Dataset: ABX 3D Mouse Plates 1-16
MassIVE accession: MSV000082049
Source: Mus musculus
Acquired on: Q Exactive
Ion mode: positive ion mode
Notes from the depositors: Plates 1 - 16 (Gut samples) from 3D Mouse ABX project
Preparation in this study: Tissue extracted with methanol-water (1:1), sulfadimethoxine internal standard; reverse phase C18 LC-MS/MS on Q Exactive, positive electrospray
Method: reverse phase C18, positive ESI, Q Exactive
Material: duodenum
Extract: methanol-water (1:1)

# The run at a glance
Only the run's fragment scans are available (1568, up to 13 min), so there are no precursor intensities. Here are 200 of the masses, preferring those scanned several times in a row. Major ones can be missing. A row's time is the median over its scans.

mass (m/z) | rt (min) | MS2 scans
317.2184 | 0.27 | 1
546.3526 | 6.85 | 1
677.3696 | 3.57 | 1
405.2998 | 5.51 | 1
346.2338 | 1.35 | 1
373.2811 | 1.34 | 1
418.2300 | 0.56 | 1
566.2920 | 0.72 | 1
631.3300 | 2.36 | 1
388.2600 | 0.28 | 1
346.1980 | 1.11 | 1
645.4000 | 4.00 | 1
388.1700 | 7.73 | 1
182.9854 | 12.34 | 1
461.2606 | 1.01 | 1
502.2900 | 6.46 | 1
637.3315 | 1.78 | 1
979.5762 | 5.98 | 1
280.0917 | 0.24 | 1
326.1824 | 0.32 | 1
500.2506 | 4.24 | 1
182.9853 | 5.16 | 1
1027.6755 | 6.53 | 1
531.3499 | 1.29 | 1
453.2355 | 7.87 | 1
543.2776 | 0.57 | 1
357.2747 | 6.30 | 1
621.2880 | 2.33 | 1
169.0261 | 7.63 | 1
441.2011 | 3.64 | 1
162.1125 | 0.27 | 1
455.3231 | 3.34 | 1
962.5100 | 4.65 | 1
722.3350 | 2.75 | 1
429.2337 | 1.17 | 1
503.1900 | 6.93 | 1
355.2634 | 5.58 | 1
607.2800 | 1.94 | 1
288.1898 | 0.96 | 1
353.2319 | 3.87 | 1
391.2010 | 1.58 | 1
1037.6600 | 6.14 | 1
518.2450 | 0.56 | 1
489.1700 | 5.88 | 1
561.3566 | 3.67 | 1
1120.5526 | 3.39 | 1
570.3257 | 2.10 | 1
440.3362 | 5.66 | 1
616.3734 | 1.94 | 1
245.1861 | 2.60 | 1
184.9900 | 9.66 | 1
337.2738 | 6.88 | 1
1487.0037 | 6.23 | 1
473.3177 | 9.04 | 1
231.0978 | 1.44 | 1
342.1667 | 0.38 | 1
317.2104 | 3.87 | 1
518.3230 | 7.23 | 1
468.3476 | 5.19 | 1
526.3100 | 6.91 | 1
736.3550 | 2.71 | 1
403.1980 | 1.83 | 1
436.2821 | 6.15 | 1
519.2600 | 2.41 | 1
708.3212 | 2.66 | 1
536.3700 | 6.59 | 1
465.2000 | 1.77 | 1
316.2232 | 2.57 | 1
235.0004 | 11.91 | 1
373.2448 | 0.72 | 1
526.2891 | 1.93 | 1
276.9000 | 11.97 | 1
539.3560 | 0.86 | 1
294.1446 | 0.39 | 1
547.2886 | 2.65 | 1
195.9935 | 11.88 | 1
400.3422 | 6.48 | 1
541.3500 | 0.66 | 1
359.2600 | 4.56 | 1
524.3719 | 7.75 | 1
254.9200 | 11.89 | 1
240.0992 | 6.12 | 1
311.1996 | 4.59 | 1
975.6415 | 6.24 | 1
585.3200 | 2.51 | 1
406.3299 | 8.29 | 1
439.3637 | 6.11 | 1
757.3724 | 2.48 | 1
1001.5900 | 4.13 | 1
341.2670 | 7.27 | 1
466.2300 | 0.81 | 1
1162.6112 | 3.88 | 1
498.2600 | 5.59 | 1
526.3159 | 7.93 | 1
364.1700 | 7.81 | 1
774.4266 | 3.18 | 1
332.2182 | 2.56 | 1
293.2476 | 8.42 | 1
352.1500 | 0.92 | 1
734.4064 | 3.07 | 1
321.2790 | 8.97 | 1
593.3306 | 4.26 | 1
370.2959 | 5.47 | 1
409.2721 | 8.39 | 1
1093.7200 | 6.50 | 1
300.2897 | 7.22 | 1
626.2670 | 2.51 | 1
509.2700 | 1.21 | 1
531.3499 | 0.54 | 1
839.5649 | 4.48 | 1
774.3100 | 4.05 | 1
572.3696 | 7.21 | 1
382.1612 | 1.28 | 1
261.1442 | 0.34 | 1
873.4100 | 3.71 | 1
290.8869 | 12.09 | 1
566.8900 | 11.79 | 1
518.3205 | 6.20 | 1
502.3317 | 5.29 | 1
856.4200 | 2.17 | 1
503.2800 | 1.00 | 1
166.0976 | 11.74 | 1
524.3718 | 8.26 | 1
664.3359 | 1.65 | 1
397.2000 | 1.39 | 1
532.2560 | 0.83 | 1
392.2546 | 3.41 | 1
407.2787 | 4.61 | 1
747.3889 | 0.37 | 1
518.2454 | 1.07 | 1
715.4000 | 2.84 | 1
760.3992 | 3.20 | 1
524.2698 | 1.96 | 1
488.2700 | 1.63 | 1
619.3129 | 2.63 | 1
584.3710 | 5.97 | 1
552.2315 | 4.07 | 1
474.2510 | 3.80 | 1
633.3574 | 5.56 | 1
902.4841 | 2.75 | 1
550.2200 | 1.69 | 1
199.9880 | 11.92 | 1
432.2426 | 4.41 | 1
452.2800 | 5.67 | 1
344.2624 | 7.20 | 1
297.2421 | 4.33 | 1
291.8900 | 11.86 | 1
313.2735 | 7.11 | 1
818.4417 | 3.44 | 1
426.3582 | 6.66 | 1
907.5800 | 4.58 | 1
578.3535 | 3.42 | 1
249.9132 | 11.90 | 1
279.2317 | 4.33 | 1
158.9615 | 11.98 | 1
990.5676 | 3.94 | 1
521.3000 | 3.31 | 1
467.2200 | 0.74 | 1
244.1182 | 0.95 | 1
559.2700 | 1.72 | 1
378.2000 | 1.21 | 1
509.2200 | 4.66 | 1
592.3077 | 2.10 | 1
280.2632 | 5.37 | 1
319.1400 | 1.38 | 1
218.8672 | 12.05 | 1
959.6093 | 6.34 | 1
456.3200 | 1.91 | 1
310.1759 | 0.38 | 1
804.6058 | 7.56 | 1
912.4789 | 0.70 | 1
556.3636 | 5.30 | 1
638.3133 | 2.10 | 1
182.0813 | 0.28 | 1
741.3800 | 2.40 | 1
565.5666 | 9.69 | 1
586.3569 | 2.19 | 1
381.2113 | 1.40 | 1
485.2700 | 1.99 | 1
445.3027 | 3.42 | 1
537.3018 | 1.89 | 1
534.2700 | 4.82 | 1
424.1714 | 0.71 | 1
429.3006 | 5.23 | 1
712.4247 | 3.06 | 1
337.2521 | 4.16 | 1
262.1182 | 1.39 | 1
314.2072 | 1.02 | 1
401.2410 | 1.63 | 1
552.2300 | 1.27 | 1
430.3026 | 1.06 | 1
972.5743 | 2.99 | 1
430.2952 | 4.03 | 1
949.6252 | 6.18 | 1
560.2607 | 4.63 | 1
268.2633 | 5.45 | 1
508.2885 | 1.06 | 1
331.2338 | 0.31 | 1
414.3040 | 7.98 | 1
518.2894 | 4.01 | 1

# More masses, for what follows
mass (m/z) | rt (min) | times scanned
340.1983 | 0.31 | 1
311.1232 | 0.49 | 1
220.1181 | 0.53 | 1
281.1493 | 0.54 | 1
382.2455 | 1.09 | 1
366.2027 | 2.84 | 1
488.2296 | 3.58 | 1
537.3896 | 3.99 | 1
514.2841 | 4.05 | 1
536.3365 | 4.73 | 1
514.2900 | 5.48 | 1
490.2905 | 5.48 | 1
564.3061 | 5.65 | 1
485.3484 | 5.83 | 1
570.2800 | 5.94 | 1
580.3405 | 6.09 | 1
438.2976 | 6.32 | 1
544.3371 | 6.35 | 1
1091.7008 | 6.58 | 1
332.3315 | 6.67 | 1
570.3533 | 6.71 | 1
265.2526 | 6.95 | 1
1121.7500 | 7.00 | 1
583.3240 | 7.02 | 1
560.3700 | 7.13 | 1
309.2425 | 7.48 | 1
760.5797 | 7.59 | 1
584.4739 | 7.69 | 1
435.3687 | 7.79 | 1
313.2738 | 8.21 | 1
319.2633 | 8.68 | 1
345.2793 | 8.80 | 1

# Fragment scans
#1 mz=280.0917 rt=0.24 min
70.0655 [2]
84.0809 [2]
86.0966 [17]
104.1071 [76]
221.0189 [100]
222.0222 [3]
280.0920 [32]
[M+Na]+ of C8H20NO6P: Glycero-3-phosphocholine, C[N+](C)(C)CCOP(=O)([O-])OCC(O)CO. Confidence 0.98. Class: Glycerophospholipids.
Chance of each structure for C8H20NO6P [M+Na]+:
- Glycero-3-phosphocholine, C[N+](C)(C)CCOP(=O)([O-])OCC(O)CO (0.98)
- not listed (0.02)

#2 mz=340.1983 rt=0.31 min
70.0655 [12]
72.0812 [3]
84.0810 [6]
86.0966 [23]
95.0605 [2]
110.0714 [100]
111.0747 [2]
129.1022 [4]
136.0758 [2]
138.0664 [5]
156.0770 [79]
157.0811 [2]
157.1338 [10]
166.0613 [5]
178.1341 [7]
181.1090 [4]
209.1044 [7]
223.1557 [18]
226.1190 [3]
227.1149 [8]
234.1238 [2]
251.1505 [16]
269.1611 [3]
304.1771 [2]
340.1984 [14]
Assigned product ions: 156.0770 C6H10N3O2+, 110.0714 C5H8N3+. [M+H]+ of C15H25N5O4; a weak lead is CC(C)CC(N)C(=O)NC(Cc1cnc[nH]1)C(=O)NC(C)C(=O)O or something close to it. Confidence 0.51. Class: Polypeptides.

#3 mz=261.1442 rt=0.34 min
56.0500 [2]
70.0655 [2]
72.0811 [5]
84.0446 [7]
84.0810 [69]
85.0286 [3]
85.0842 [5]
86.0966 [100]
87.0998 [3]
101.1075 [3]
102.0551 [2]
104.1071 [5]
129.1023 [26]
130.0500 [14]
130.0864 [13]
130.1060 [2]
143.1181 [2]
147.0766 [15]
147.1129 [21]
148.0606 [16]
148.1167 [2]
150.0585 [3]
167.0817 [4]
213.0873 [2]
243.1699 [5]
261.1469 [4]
Characteristic ions: 86.0966 leucine/isoleucine immonium. Level 3: C11H20N2O5 | [M+H]+ | Leu-Glu or isomer | CC(C)CC(N)C(=O)NC(CCC(=O)O)C(=O)O. Compound class: Organic acids and derivatives / Carboxylic acids and derivatives.

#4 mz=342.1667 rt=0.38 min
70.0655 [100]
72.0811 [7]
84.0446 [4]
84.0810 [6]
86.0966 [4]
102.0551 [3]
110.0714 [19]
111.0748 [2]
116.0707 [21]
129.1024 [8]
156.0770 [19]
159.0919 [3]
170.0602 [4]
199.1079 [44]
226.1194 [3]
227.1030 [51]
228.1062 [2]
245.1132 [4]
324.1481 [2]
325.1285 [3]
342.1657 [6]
Fragment formulas: 227.1030 C10H15N2O4+, 70.0655 C4H8N+. [M+H]+ of C15H23N3O6; probably Pro-Glu-Pro, O=C(O)CCC(NC(=O)C1CCCN1)C(=O)N1CCCC1C(=O)O or a near isomer. Confidence 0.73.

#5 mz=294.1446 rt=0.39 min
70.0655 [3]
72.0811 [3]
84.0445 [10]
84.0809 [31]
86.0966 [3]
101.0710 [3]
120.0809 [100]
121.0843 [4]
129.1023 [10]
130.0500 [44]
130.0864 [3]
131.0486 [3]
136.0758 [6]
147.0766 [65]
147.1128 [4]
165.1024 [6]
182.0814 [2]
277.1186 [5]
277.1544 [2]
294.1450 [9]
Marker ions: 120.0809 phenylalanine immonium. Phe-Gln, C14H19N3O4, [M+H]+, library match (level 2). SMILES NC(=O)CCC(NC(=O)C(N)Cc1ccccc1)C(=O)O No standard was run, so an isomer is possible.

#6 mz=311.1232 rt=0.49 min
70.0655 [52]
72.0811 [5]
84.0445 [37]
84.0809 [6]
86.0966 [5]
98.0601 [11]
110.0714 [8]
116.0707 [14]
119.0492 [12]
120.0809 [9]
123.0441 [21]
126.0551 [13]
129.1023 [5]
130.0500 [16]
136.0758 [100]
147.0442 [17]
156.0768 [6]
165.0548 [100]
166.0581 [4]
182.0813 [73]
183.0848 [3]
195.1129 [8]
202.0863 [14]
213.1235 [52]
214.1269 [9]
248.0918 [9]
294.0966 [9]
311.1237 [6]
Peaks explained: 182.0813 C9H12NO3+, 165.0548 C9H9O3+, 147.0442 C9H7O2+, 136.0758 C8H10NO+, 123.0441 C7H7O2+, 84.0445 C4H6NO+. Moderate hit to Glutamyltyrosine, NC(CCC(O)=NC(Cc1ccc(O)cc1)C(=O)O)C(=O)O; C14H18N2O6 as [M+H]+. The formula is firmer than the structure. Could also be alpha-Glutamyl-Tyrosine (NC(CCC(=O)O)C(=O)NC(Cc1ccc(O)cc1)C(=O)O). (Organic acids and derivatives / Carboxylic acids and derivatives)

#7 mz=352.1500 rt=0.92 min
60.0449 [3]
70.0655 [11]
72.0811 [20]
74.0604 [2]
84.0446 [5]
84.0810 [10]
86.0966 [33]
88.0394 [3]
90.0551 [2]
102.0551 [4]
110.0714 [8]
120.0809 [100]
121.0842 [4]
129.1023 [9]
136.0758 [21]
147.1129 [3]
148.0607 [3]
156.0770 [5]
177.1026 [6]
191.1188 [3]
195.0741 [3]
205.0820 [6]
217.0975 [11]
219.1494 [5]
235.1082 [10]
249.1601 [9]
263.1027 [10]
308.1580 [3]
Fragment formulas: 217.0975 C12H13N2O2+, 136.0758 C8H10NO+, 120.0809 C8H10N+, 86.0966 C5H12N+, 72.0811 C4H10N+, 70.0655 C4H8N+. [M+H]+ of C16H21N3O6; probably Phe-Asp-Ala, CC(NC(=O)C(CC(=O)O)NC(=O)C(N)Cc1ccccc1)C(=O)O or a near isomer. Confidence 0.73. Class: Polypeptides.

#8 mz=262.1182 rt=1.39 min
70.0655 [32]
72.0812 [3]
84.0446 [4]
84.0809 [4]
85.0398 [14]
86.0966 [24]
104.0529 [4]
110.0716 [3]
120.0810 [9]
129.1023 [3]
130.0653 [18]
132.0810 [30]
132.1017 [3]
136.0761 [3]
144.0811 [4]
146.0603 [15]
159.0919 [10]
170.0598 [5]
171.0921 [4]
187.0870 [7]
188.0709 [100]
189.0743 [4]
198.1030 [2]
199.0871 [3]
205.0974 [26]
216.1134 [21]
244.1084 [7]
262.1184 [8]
Neutral losses: CH2O2 to 216.1134. Fragments: 205.0974 C11H13N2O2+, 188.0709 C11H10NO2+, 132.0810 C9H10N+, 70.0655 C4H8N+. [M+H]+ of C13H15N3O3; probably Glycyl-tryptophan, NCC(=O)NC(Cc1c[nH]c2ccccc12)C(=O)O or a near isomer. Confidence 0.74. Class: Carboxylic acids and derivatives.

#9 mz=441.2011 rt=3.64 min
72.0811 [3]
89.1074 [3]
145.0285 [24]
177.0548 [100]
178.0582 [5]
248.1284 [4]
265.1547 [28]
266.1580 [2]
The precursor loses C10H8O3 (a feruloyl unit) to 265.1547. Characteristic ions: 177.0548 feruloyl acylium. [M+H]+ of Diferuloyl putrescine (C24H28N2O6); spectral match. COc1cc(C=CC(=O)NCCCCNC(=O)C=Cc2ccc(O)c(OC)c2)ccc1O

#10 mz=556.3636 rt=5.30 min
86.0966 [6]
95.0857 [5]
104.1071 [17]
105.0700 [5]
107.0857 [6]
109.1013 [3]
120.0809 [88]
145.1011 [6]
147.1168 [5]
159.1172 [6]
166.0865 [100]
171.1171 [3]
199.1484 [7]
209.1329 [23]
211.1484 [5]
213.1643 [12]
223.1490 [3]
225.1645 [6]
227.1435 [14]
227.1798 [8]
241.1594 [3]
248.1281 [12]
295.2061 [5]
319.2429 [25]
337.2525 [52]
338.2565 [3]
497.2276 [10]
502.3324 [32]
Assigned ions: 337.2525 C24H33O+, 166.0865 C9H12NO2+, 120.0809 C8H10N+. Level 2: Phe-CA | C33H49NO6 | [M+H]+ | CC(CCC(=O)NC(Cc1ccccc1)C(=O)O)C1CCC2C3C(O)CC4CC(O)CCC4(C)C3CC(O)C12C

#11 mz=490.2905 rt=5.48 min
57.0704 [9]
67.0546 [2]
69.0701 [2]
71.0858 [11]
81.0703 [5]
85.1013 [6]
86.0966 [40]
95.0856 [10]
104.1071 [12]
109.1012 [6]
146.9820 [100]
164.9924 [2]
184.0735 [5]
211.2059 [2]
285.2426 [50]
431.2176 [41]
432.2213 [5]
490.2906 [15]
Neutral losses: C3H9N to 431.2176. A weak lead: LPC 14:0, C22H46NO7P, [M+Na]+. Confidence 0.67.

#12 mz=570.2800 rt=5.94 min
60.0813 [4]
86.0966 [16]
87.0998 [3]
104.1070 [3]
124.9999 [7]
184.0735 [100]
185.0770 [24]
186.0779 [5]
A weak lead: LPS 22:6, C28H44NO9P, [M+H]+. This scan alone may not settle the call. Confidence 0.63.

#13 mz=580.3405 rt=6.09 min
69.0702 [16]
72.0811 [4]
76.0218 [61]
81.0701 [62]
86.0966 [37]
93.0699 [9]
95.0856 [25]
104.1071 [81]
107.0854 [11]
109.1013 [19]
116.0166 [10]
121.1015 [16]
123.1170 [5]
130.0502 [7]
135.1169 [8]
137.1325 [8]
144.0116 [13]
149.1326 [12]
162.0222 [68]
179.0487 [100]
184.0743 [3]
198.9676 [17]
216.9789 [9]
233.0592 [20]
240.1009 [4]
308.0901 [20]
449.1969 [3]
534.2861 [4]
Peaks explained: 162.0222 C5H8NO3S+, 104.1071 C5H14NO+, 81.0701 C6H9+, 76.0218 C2H6NS+. [M+H]+ of C30H49N3O6S; a weak lead is CC(C)=CCCC(C)=CCCC(C)=CCCC(C)=CCSCC(NC(=O)CCC(N)C(=O)O)C(=O)NCC(=O)O or something close to it. Confidence 0.53.

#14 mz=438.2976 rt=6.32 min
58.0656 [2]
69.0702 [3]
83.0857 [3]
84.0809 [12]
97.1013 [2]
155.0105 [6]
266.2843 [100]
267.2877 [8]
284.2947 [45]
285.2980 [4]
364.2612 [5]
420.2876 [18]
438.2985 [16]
Neutral losses: H2O (water) to 420.2876. Lipid LPE O-16:1 (C21H44NO6P, [M+H]+), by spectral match. The chain is known only by its carbons and double bonds. Belongs to ether lysophosphatidylethanolamine.

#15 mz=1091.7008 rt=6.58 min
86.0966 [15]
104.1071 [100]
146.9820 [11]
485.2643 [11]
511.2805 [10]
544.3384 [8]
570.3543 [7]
A weak lead: LPC 20:3, C28H52NO7P, [2M+H]+. This ion alone may not settle the call. Confidence 0.66.

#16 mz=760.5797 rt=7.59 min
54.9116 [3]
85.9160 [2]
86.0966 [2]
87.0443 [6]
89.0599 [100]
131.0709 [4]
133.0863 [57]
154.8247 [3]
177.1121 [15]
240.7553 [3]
Assigned product ions: 177.1121 C8H17O4+, 133.0863 C6H13O3+, 89.0599 C4H9O2+, 87.0443 C4H7O2+. [M+NH4]+ of C38H78O13; a weak lead is CCCCCCCCCCCCCCOCCOCCOCCOCCOCCOCCOCCOCCOCCOCCOCCOCCO or something close to it. Confidence 0.65. Class: Organooxygen compounds.

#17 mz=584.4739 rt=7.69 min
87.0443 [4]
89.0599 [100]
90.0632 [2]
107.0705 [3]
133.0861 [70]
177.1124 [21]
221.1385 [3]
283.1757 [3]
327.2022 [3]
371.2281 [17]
Assigned product ions: 371.2281 C16H35O9+, 177.1124 C8H17O4+, 133.0861 C6H13O3+, 89.0599 C4H9O2+. [M+NH4]+ of C30H62O9; a weak lead is CCCCCCCCCCCCCCOCCOCCOCCOCCOCCOCCOCCOCCO or something close to it. Confidence 0.60. Class: Organooxygen compounds.

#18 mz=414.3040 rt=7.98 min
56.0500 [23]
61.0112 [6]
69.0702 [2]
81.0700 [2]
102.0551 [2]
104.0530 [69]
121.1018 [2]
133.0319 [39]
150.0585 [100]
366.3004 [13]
Neutral losses: CH4S to 366.3004. Assigned product ions: 150.0585 C5H12NO2S+, 133.0319 C5H9O2S+, 104.0530 C4H10NS+, 56.0500 C3H6N+. Likely the lipid FA 18:1 amide of methionine (C23H43NO3S, [M+H]+). Confidence 0.79.

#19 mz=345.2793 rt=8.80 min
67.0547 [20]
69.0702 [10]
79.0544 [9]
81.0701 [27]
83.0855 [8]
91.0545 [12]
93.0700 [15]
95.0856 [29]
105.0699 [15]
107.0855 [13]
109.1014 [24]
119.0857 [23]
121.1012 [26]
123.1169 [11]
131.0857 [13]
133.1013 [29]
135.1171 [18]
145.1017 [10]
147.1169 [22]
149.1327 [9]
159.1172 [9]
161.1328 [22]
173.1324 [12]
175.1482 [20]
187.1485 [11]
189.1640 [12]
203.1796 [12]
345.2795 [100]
Assigned product ions: 133.1013 C10H13+, 121.1012 C9H13+, 119.0857 C9H11+, 109.1014 C8H13+, 95.0856 C7H11+, 81.0701 C6H9+. A weak lead: FA 22:4;O methyl ester, C23H38O3, [M+H-H2O]+. Confidence 0.58.

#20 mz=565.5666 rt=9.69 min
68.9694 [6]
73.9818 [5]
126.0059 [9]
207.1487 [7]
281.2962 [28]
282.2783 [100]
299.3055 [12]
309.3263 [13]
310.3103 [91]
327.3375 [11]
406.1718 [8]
Fragment formulas: 310.3103 C20H40NO+, 309.3263 C20H41N2+, 282.2783 C18H36NO+, 281.2962 C18H37N2+. [M+H]+ of C36H72N2O2; probably N-[2-(hexadecanoylamino)ethyl]octadecanamide, CCCCCCCCCCCCCCCCCC(=O)NCCNC(=O)CCCCCCCCCCCCCCC or a near isomer. Confidence 0.73. Class: Fatty Acyls.

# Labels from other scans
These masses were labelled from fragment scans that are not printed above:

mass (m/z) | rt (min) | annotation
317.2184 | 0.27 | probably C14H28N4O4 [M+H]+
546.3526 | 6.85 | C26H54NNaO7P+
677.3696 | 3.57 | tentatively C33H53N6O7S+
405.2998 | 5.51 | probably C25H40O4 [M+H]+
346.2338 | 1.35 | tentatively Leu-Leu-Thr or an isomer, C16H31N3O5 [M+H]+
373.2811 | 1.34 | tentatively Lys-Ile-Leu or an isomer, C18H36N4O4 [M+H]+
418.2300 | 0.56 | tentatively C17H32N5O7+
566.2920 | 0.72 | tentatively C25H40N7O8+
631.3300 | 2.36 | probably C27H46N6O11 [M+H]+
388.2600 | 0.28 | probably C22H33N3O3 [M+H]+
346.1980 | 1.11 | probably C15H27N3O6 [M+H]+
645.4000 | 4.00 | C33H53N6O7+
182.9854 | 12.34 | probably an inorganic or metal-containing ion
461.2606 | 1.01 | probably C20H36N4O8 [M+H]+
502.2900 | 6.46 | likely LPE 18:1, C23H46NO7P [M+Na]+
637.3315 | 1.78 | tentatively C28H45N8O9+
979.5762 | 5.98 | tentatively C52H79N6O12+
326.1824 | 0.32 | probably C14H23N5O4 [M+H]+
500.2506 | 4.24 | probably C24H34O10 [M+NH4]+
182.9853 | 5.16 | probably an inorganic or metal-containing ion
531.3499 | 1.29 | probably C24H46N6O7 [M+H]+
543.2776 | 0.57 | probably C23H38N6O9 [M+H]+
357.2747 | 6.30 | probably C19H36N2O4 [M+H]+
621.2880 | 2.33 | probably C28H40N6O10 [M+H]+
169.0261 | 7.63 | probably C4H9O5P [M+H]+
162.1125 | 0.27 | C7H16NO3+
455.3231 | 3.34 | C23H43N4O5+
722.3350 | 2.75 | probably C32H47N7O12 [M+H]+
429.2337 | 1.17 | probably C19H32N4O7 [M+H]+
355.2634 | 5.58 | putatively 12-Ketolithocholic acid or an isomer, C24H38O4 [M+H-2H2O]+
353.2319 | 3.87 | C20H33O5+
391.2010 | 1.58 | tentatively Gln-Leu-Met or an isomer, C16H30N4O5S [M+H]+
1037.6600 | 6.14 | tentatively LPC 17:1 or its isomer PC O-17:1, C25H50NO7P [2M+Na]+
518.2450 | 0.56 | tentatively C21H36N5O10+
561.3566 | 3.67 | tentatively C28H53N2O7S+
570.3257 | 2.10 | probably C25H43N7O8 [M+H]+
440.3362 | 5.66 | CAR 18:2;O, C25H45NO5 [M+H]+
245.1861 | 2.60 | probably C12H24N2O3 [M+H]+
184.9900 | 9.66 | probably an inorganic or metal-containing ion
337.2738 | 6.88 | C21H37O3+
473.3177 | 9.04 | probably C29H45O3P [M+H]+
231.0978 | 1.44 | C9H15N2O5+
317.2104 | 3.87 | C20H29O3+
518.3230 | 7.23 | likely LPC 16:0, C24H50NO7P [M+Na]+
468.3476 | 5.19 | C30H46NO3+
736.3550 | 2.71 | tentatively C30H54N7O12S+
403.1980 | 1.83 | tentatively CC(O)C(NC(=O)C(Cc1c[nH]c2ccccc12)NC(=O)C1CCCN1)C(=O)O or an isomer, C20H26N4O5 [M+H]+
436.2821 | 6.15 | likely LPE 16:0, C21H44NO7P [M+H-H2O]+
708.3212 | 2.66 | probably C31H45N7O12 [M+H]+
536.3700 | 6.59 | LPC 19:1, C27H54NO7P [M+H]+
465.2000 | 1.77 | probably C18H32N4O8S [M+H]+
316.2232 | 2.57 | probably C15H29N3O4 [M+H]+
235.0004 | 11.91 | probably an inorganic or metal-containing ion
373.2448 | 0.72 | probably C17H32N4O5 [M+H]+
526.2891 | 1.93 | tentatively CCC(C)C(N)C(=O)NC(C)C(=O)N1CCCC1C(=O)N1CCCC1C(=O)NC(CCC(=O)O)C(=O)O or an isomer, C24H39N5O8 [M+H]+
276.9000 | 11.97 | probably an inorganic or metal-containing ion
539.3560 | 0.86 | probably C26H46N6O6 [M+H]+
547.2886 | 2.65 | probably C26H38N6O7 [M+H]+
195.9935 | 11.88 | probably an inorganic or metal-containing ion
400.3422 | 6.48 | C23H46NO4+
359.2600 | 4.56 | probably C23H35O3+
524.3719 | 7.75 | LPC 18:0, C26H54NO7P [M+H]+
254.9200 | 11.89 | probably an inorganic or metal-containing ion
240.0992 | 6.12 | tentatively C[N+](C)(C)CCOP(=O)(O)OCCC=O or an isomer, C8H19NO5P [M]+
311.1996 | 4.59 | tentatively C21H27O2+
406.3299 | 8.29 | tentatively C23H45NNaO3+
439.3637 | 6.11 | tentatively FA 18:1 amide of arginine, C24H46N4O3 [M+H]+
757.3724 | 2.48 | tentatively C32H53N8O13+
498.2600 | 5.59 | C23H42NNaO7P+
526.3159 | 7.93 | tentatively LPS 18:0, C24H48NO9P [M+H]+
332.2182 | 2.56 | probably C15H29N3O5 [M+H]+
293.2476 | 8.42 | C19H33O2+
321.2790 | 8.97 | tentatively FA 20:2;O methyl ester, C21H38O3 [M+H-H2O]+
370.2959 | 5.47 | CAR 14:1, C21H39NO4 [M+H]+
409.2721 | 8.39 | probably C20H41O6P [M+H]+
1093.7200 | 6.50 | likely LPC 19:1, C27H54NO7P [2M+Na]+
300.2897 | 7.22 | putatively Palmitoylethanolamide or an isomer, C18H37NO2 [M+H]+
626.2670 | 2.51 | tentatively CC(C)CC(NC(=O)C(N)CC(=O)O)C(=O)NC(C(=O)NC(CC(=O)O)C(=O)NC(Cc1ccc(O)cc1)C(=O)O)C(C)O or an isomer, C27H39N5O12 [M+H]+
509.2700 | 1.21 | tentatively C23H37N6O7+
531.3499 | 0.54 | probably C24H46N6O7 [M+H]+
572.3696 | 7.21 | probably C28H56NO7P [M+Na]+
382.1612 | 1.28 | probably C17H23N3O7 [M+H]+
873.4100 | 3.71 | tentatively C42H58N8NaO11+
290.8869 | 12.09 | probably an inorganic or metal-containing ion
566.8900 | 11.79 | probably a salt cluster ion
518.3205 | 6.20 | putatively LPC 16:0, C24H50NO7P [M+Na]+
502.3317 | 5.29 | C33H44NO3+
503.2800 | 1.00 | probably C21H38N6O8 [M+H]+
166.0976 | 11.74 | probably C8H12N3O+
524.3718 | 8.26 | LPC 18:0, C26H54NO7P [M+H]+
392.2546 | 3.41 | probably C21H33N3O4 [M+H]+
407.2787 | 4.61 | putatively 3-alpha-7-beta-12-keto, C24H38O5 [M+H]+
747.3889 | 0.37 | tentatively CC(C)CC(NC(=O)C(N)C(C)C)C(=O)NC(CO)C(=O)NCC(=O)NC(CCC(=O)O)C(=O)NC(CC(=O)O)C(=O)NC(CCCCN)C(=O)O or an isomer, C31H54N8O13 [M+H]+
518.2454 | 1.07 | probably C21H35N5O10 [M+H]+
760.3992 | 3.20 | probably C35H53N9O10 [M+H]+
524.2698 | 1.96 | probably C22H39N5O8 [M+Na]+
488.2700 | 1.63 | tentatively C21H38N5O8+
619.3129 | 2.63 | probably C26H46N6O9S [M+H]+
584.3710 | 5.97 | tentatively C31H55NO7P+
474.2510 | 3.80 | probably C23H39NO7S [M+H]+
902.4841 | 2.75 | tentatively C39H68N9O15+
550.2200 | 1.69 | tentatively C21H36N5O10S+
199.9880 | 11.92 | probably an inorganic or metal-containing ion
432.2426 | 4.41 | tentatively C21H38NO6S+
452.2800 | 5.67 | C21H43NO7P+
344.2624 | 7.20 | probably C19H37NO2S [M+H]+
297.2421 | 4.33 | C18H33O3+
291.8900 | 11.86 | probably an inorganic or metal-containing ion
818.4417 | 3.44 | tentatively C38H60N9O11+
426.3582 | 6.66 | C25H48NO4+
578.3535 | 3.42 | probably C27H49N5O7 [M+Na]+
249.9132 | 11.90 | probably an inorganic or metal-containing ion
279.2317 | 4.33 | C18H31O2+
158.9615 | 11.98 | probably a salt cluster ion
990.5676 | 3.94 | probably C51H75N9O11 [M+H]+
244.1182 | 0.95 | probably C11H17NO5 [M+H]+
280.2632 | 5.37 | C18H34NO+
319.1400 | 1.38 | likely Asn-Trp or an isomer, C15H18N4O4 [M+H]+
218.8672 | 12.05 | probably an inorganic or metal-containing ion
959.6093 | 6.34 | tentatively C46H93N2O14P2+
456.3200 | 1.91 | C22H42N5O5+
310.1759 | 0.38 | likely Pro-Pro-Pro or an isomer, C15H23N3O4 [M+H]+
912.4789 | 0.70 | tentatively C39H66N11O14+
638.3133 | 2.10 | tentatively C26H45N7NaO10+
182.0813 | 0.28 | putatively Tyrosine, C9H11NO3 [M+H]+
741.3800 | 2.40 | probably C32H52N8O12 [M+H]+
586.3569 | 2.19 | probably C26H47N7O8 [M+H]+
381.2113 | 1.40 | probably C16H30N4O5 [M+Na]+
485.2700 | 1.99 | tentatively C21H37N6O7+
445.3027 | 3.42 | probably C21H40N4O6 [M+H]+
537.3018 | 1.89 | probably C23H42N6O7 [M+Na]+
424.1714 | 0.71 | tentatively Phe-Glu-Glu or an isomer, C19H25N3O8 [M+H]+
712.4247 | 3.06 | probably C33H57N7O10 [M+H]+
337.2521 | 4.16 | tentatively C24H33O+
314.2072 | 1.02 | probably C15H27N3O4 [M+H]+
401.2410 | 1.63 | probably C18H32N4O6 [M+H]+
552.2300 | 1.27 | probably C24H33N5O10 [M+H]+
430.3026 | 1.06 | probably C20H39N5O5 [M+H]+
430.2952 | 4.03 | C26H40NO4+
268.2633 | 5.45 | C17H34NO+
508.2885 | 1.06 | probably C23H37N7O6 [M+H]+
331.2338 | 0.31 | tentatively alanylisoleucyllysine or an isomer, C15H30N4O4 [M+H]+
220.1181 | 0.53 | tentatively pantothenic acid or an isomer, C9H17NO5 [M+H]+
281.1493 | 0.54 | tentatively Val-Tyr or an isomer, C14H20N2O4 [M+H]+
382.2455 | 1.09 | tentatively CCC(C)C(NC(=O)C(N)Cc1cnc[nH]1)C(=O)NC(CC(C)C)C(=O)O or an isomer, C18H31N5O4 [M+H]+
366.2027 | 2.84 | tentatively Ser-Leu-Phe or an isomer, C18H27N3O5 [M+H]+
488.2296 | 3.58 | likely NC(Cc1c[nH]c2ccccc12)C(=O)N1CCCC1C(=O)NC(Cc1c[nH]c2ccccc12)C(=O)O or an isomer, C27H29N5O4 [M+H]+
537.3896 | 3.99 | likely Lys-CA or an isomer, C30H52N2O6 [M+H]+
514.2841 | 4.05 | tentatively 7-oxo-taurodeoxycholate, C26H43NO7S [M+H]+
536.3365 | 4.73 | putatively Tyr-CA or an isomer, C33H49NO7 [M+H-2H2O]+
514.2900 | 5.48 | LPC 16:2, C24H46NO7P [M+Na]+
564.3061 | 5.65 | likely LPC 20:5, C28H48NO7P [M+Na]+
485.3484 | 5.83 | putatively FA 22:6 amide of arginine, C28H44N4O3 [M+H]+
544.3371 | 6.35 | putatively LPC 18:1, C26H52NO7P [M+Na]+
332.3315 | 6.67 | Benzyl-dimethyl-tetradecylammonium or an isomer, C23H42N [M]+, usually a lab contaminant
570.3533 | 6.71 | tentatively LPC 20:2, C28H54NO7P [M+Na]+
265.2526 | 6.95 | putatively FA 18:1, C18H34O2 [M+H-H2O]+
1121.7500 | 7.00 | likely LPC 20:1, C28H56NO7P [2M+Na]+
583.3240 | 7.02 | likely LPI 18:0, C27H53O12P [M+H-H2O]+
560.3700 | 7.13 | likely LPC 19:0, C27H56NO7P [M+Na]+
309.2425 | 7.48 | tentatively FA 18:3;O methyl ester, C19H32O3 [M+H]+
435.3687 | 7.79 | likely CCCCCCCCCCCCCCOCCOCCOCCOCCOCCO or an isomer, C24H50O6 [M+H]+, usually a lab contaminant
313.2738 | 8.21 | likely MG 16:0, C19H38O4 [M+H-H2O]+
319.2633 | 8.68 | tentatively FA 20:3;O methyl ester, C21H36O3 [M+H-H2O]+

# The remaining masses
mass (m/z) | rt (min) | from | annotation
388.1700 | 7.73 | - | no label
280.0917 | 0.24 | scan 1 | Glycero-3-phosphocholine, C8H20NO6P [M+Na]+
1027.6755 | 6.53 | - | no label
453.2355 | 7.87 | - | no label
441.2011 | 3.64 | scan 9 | putatively Diferuloyl putrescine, C24H28N2O6 [M+H]+
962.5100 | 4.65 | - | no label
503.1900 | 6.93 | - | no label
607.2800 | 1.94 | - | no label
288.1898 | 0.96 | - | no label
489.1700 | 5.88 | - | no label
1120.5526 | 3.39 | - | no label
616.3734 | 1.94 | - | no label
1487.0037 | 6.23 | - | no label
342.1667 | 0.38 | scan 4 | likely Pro-Glu-Pro or an isomer, C15H23N3O6 [M+H]+
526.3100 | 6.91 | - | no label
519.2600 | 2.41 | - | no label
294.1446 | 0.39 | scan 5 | putatively Phe-Gln, C14H19N3O4 [M+H]+
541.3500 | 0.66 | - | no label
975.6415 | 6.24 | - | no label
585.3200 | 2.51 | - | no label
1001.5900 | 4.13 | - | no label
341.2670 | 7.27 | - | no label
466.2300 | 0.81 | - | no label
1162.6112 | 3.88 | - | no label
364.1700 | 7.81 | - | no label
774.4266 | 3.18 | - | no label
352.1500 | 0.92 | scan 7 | likely Phe-Asp-Ala or an isomer, C16H21N3O6 [M+H]+
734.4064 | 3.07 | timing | probably [M+Na]+ of the molecule that gives 712.4247 (C33H57N7O10)
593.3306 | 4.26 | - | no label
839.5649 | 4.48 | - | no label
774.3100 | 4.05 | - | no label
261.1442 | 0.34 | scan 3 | tentatively Leu-Glu or an isomer, C11H20N2O5 [M+H]+
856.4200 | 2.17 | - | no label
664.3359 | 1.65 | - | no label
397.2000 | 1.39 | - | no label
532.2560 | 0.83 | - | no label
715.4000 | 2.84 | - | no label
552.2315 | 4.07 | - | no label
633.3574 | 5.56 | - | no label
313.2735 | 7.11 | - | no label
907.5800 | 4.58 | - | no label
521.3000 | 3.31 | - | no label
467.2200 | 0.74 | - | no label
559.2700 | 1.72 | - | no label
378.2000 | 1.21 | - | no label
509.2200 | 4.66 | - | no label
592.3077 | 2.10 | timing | probably [M+Na]+ of the molecule that gives 570.3257 (C25H43N7O8)
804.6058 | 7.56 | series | likely a PEG-type polymer or detergent, one of a series with steps of C2H4O
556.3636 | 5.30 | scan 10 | putatively Phe-CA, C33H49NO6 [M+H]+
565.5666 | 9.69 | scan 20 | likely N-[2-(hexadecanoylamino)ethyl]octadecanamide or an isomer, C36H72N2O2 [M+H]+, usually a lab contaminant
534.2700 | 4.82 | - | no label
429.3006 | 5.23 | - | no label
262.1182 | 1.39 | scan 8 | likely Glycyl-tryptophan or an isomer, C13H15N3O3 [M+H]+
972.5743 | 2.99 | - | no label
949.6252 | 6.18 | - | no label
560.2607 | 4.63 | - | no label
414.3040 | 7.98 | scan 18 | likely FA 18:1 amide of methionine, C23H43NO3S [M+H]+
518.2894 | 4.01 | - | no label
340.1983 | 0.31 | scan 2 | tentatively CC(C)CC(N)C(=O)NC(Cc1cnc[nH]1)C(=O)NC(C)C(=O)O or an isomer, C15H25N5O4 [M+H]+
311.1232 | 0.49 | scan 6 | tentatively Glutamyltyrosine or an isomer, C14H18N2O6 [M+H]+
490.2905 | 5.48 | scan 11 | tentatively LPC 14:0, C22H46NO7P [M+Na]+
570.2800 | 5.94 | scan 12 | tentatively LPS 22:6, C28H44NO9P [M+H]+
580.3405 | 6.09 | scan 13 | tentatively CC(C)=CCCC(C)=CCCC(C)=CCCC(C)=CCSCC(NC(=O)CCC(N)C(=O)O)C(=O)NCC(=O)O or an isomer, C30H49N3O6S [M+H]+
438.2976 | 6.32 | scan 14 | putatively LPE O-16:1, C21H44NO6P [M+H]+
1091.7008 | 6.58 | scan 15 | tentatively LPC 20:3, C28H52NO7P [2M+H]+
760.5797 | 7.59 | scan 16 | tentatively CCCCCCCCCCCCCCOCCOCCOCCOCCOCCOCCOCCOCCOCCOCCOCCOCCO or an isomer, C38H78O13 [M+NH4]+, usually a lab contaminant
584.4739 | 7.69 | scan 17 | tentatively CCCCCCCCCCCCCCOCCOCCOCCOCCOCCOCCOCCOCCO or an isomer, C30H62O9 [M+NH4]+, usually a lab contaminant
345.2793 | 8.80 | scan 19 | tentatively FA 22:4;O methyl ester, C23H38O3 [M+H-H2O]+

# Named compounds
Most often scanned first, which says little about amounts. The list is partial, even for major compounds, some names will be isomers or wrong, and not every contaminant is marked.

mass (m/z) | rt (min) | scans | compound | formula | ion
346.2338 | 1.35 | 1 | tentatively Leu-Leu-Thr or an isomer | C16H31N3O5 | [M+H]+
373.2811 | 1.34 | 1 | tentatively Lys-Ile-Leu or an isomer | C18H36N4O4 | [M+H]+
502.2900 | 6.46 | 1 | likely LPE 18:1 | C23H46NO7P | [M+Na]+
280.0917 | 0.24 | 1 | Glycero-3-phosphocholine | C8H20NO6P | [M+Na]+
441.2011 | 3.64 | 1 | putatively Diferuloyl putrescine | C24H28N2O6 | [M+H]+
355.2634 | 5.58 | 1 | putatively 12-Ketolithocholic acid or an isomer | C24H38O4 | [M+H-2H2O]+
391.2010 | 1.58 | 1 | tentatively Gln-Leu-Met or an isomer | C16H30N4O5S | [M+H]+
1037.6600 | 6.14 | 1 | tentatively LPC 17:1 or its isomer PC O-17:1 | C25H50NO7P | [2M+Na]+
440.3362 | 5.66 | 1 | CAR 18:2;O | C25H45NO5 | [M+H]+
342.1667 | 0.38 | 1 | likely Pro-Glu-Pro or an isomer | C15H23N3O6 | [M+H]+
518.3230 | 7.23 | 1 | likely LPC 16:0 | C24H50NO7P | [M+Na]+
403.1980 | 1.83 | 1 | tentatively CC(O)C(NC(=O)C(Cc1c[nH]c2ccccc12)NC(=O)C1CCCN1)C(=O)O or an isomer | C20H26N4O5 | [M+H]+
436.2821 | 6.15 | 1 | likely LPE 16:0 | C21H44NO7P | [M+H-H2O]+
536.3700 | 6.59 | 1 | LPC 19:1 | C27H54NO7P | [M+H]+
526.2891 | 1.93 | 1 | tentatively CCC(C)C(N)C(=O)NC(C)C(=O)N1CCCC1C(=O)N1CCCC1C(=O)NC(CCC(=O)O)C(=O)O or an isomer | C24H39N5O8 | [M+H]+
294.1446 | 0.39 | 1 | putatively Phe-Gln | C14H19N3O4 | [M+H]+
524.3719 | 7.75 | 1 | LPC 18:0 | C26H54NO7P | [M+H]+
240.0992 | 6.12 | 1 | tentatively C[N+](C)(C)CCOP(=O)(O)OCCC=O or an isomer | C8H19NO5P | [M]+
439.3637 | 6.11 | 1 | tentatively FA 18:1 amide of arginine | C24H46N4O3 | [M+H]+
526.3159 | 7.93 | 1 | tentatively LPS 18:0 | C24H48NO9P | [M+H]+
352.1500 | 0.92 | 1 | likely Phe-Asp-Ala or an isomer | C16H21N3O6 | [M+H]+
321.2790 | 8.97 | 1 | tentatively FA 20:2;O methyl ester | C21H38O3 | [M+H-H2O]+
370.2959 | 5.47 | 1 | CAR 14:1 | C21H39NO4 | [M+H]+
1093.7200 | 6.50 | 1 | likely LPC 19:1 | C27H54NO7P | [2M+Na]+
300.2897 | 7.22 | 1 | putatively Palmitoylethanolamide or an isomer | C18H37NO2 | [M+H]+
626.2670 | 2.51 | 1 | tentatively CC(C)CC(NC(=O)C(N)CC(=O)O)C(=O)NC(C(=O)NC(CC(=O)O)C(=O)NC(Cc1ccc(O)cc1)C(=O)O)C(C)O or an isomer | C27H39N5O12 | [M+H]+
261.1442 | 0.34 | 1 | tentatively Leu-Glu or an isomer | C11H20N2O5 | [M+H]+
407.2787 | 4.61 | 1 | putatively 3-alpha-7-beta-12-keto | C24H38O5 | [M+H]+
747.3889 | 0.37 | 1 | tentatively CC(C)CC(NC(=O)C(N)C(C)C)C(=O)NC(CO)C(=O)NCC(=O)NC(CCC(=O)O)C(=O)NC(CC(=O)O)C(=O)NC(CCCCN)C(=O)O or an isomer | C31H54N8O13 | [M+H]+
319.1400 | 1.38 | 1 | likely Asn-Trp or an isomer | C15H18N4O4 | [M+H]+
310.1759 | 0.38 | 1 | likely Pro-Pro-Pro or an isomer | C15H23N3O4 | [M+H]+
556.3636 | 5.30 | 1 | putatively Phe-CA | C33H49NO6 | [M+H]+
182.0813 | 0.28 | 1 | putatively Tyrosine | C9H11NO3 | [M+H]+
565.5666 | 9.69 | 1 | likely N-[2-(hexadecanoylamino)ethyl]octadecanamide or an isomer, usually a lab contaminant | C36H72N2O2 | [M+H]+
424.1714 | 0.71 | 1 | tentatively Phe-Glu-Glu or an isomer | C19H25N3O8 | [M+H]+
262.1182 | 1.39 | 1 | likely Glycyl-tryptophan or an isomer | C13H15N3O3 | [M+H]+
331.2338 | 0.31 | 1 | tentatively alanylisoleucyllysine or an isomer | C15H30N4O4 | [M+H]+
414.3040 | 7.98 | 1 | likely FA 18:1 amide of methionine | C23H43NO3S | [M+H]+
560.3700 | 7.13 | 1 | likely LPC 19:0 | C27H56NO7P | [M+Na]+
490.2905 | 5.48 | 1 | tentatively LPC 14:0 | C22H46NO7P | [M+Na]+
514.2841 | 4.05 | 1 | tentatively 7-oxo-taurodeoxycholate | C26H43NO7S | [M+H]+
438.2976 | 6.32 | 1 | putatively LPE O-16:1 | C21H44NO6P | [M+H]+
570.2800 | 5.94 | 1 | tentatively LPS 22:6 | C28H44NO9P | [M+H]+
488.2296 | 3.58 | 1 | likely NC(Cc1c[nH]c2ccccc12)C(=O)N1CCCC1C(=O)NC(Cc1c[nH]c2ccccc12)C(=O)O or an isomer | C27H29N5O4 | [M+H]+
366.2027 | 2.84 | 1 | tentatively Ser-Leu-Phe or an isomer | C18H27N3O5 | [M+H]+
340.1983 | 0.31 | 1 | tentatively CC(C)CC(N)C(=O)NC(Cc1cnc[nH]1)C(=O)NC(C)C(=O)O or an isomer | C15H25N5O4 | [M+H]+
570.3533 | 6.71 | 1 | tentatively LPC 20:2 | C28H54NO7P | [M+Na]+
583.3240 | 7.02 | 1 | likely LPI 18:0 | C27H53O12P | [M+H-H2O]+
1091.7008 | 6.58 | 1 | tentatively LPC 20:3 | C28H52NO7P | [2M+H]+
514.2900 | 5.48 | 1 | LPC 16:2 | C24H46NO7P | [M+Na]+
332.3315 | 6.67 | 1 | Benzyl-dimethyl-tetradecylammonium or an isomer, usually a lab contaminant | C23H42N | [M]+
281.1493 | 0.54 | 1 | tentatively Val-Tyr or an isomer | C14H20N2O4 | [M+H]+
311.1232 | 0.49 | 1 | tentatively Glutamyltyrosine or an isomer | C14H18N2O6 | [M+H]+
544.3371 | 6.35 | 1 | putatively LPC 18:1 | C26H52NO7P | [M+Na]+
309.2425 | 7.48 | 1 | tentatively FA 18:3;O methyl ester | C19H32O3 | [M+H]+
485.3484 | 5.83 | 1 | putatively FA 22:6 amide of arginine | C28H44N4O3 | [M+H]+
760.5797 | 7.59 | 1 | tentatively CCCCCCCCCCCCCCOCCOCCOCCOCCOCCOCCOCCOCCOCCOCCOCCOCCO or an isomer, usually a lab contaminant | C38H78O13 | [M+NH4]+
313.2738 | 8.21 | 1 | likely MG 16:0 | C19H38O4 | [M+H-H2O]+
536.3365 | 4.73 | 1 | putatively Tyr-CA or an isomer | C33H49NO7 | [M+H-2H2O]+
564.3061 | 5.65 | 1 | likely LPC 20:5 | C28H48NO7P | [M+Na]+
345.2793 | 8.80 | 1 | tentatively FA 22:4;O methyl ester | C23H38O3 | [M+H-H2O]+
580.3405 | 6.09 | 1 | tentatively CC(C)=CCCC(C)=CCCC(C)=CCCC(C)=CCSCC(NC(=O)CCC(N)C(=O)O)C(=O)NCC(=O)O or an isomer | C30H49N3O6S | [M+H]+
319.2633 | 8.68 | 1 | tentatively FA 20:3;O methyl ester | C21H36O3 | [M+H-H2O]+
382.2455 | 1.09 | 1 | tentatively CCC(C)C(NC(=O)C(N)Cc1cnc[nH]1)C(=O)NC(CC(C)C)C(=O)O or an isomer | C18H31N5O4 | [M+H]+
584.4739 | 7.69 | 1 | tentatively CCCCCCCCCCCCCCOCCOCCOCCOCCOCCOCCOCCOCCO or an isomer, usually a lab contaminant | C30H62O9 | [M+NH4]+
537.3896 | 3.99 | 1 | likely Lys-CA or an isomer | C30H52N2O6 | [M+H]+
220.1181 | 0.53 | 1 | tentatively pantothenic acid or an isomer | C9H17NO5 | [M+H]+
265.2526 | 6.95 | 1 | putatively FA 18:1 | C18H34O2 | [M+H-H2O]+
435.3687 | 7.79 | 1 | likely CCCCCCCCCCCCCCOCCOCCOCCOCCOCCO or an isomer, usually a lab contaminant | C24H50O6 | [M+H]+
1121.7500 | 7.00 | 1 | likely LPC 20:1 | C28H56NO7P | [2M+Na]+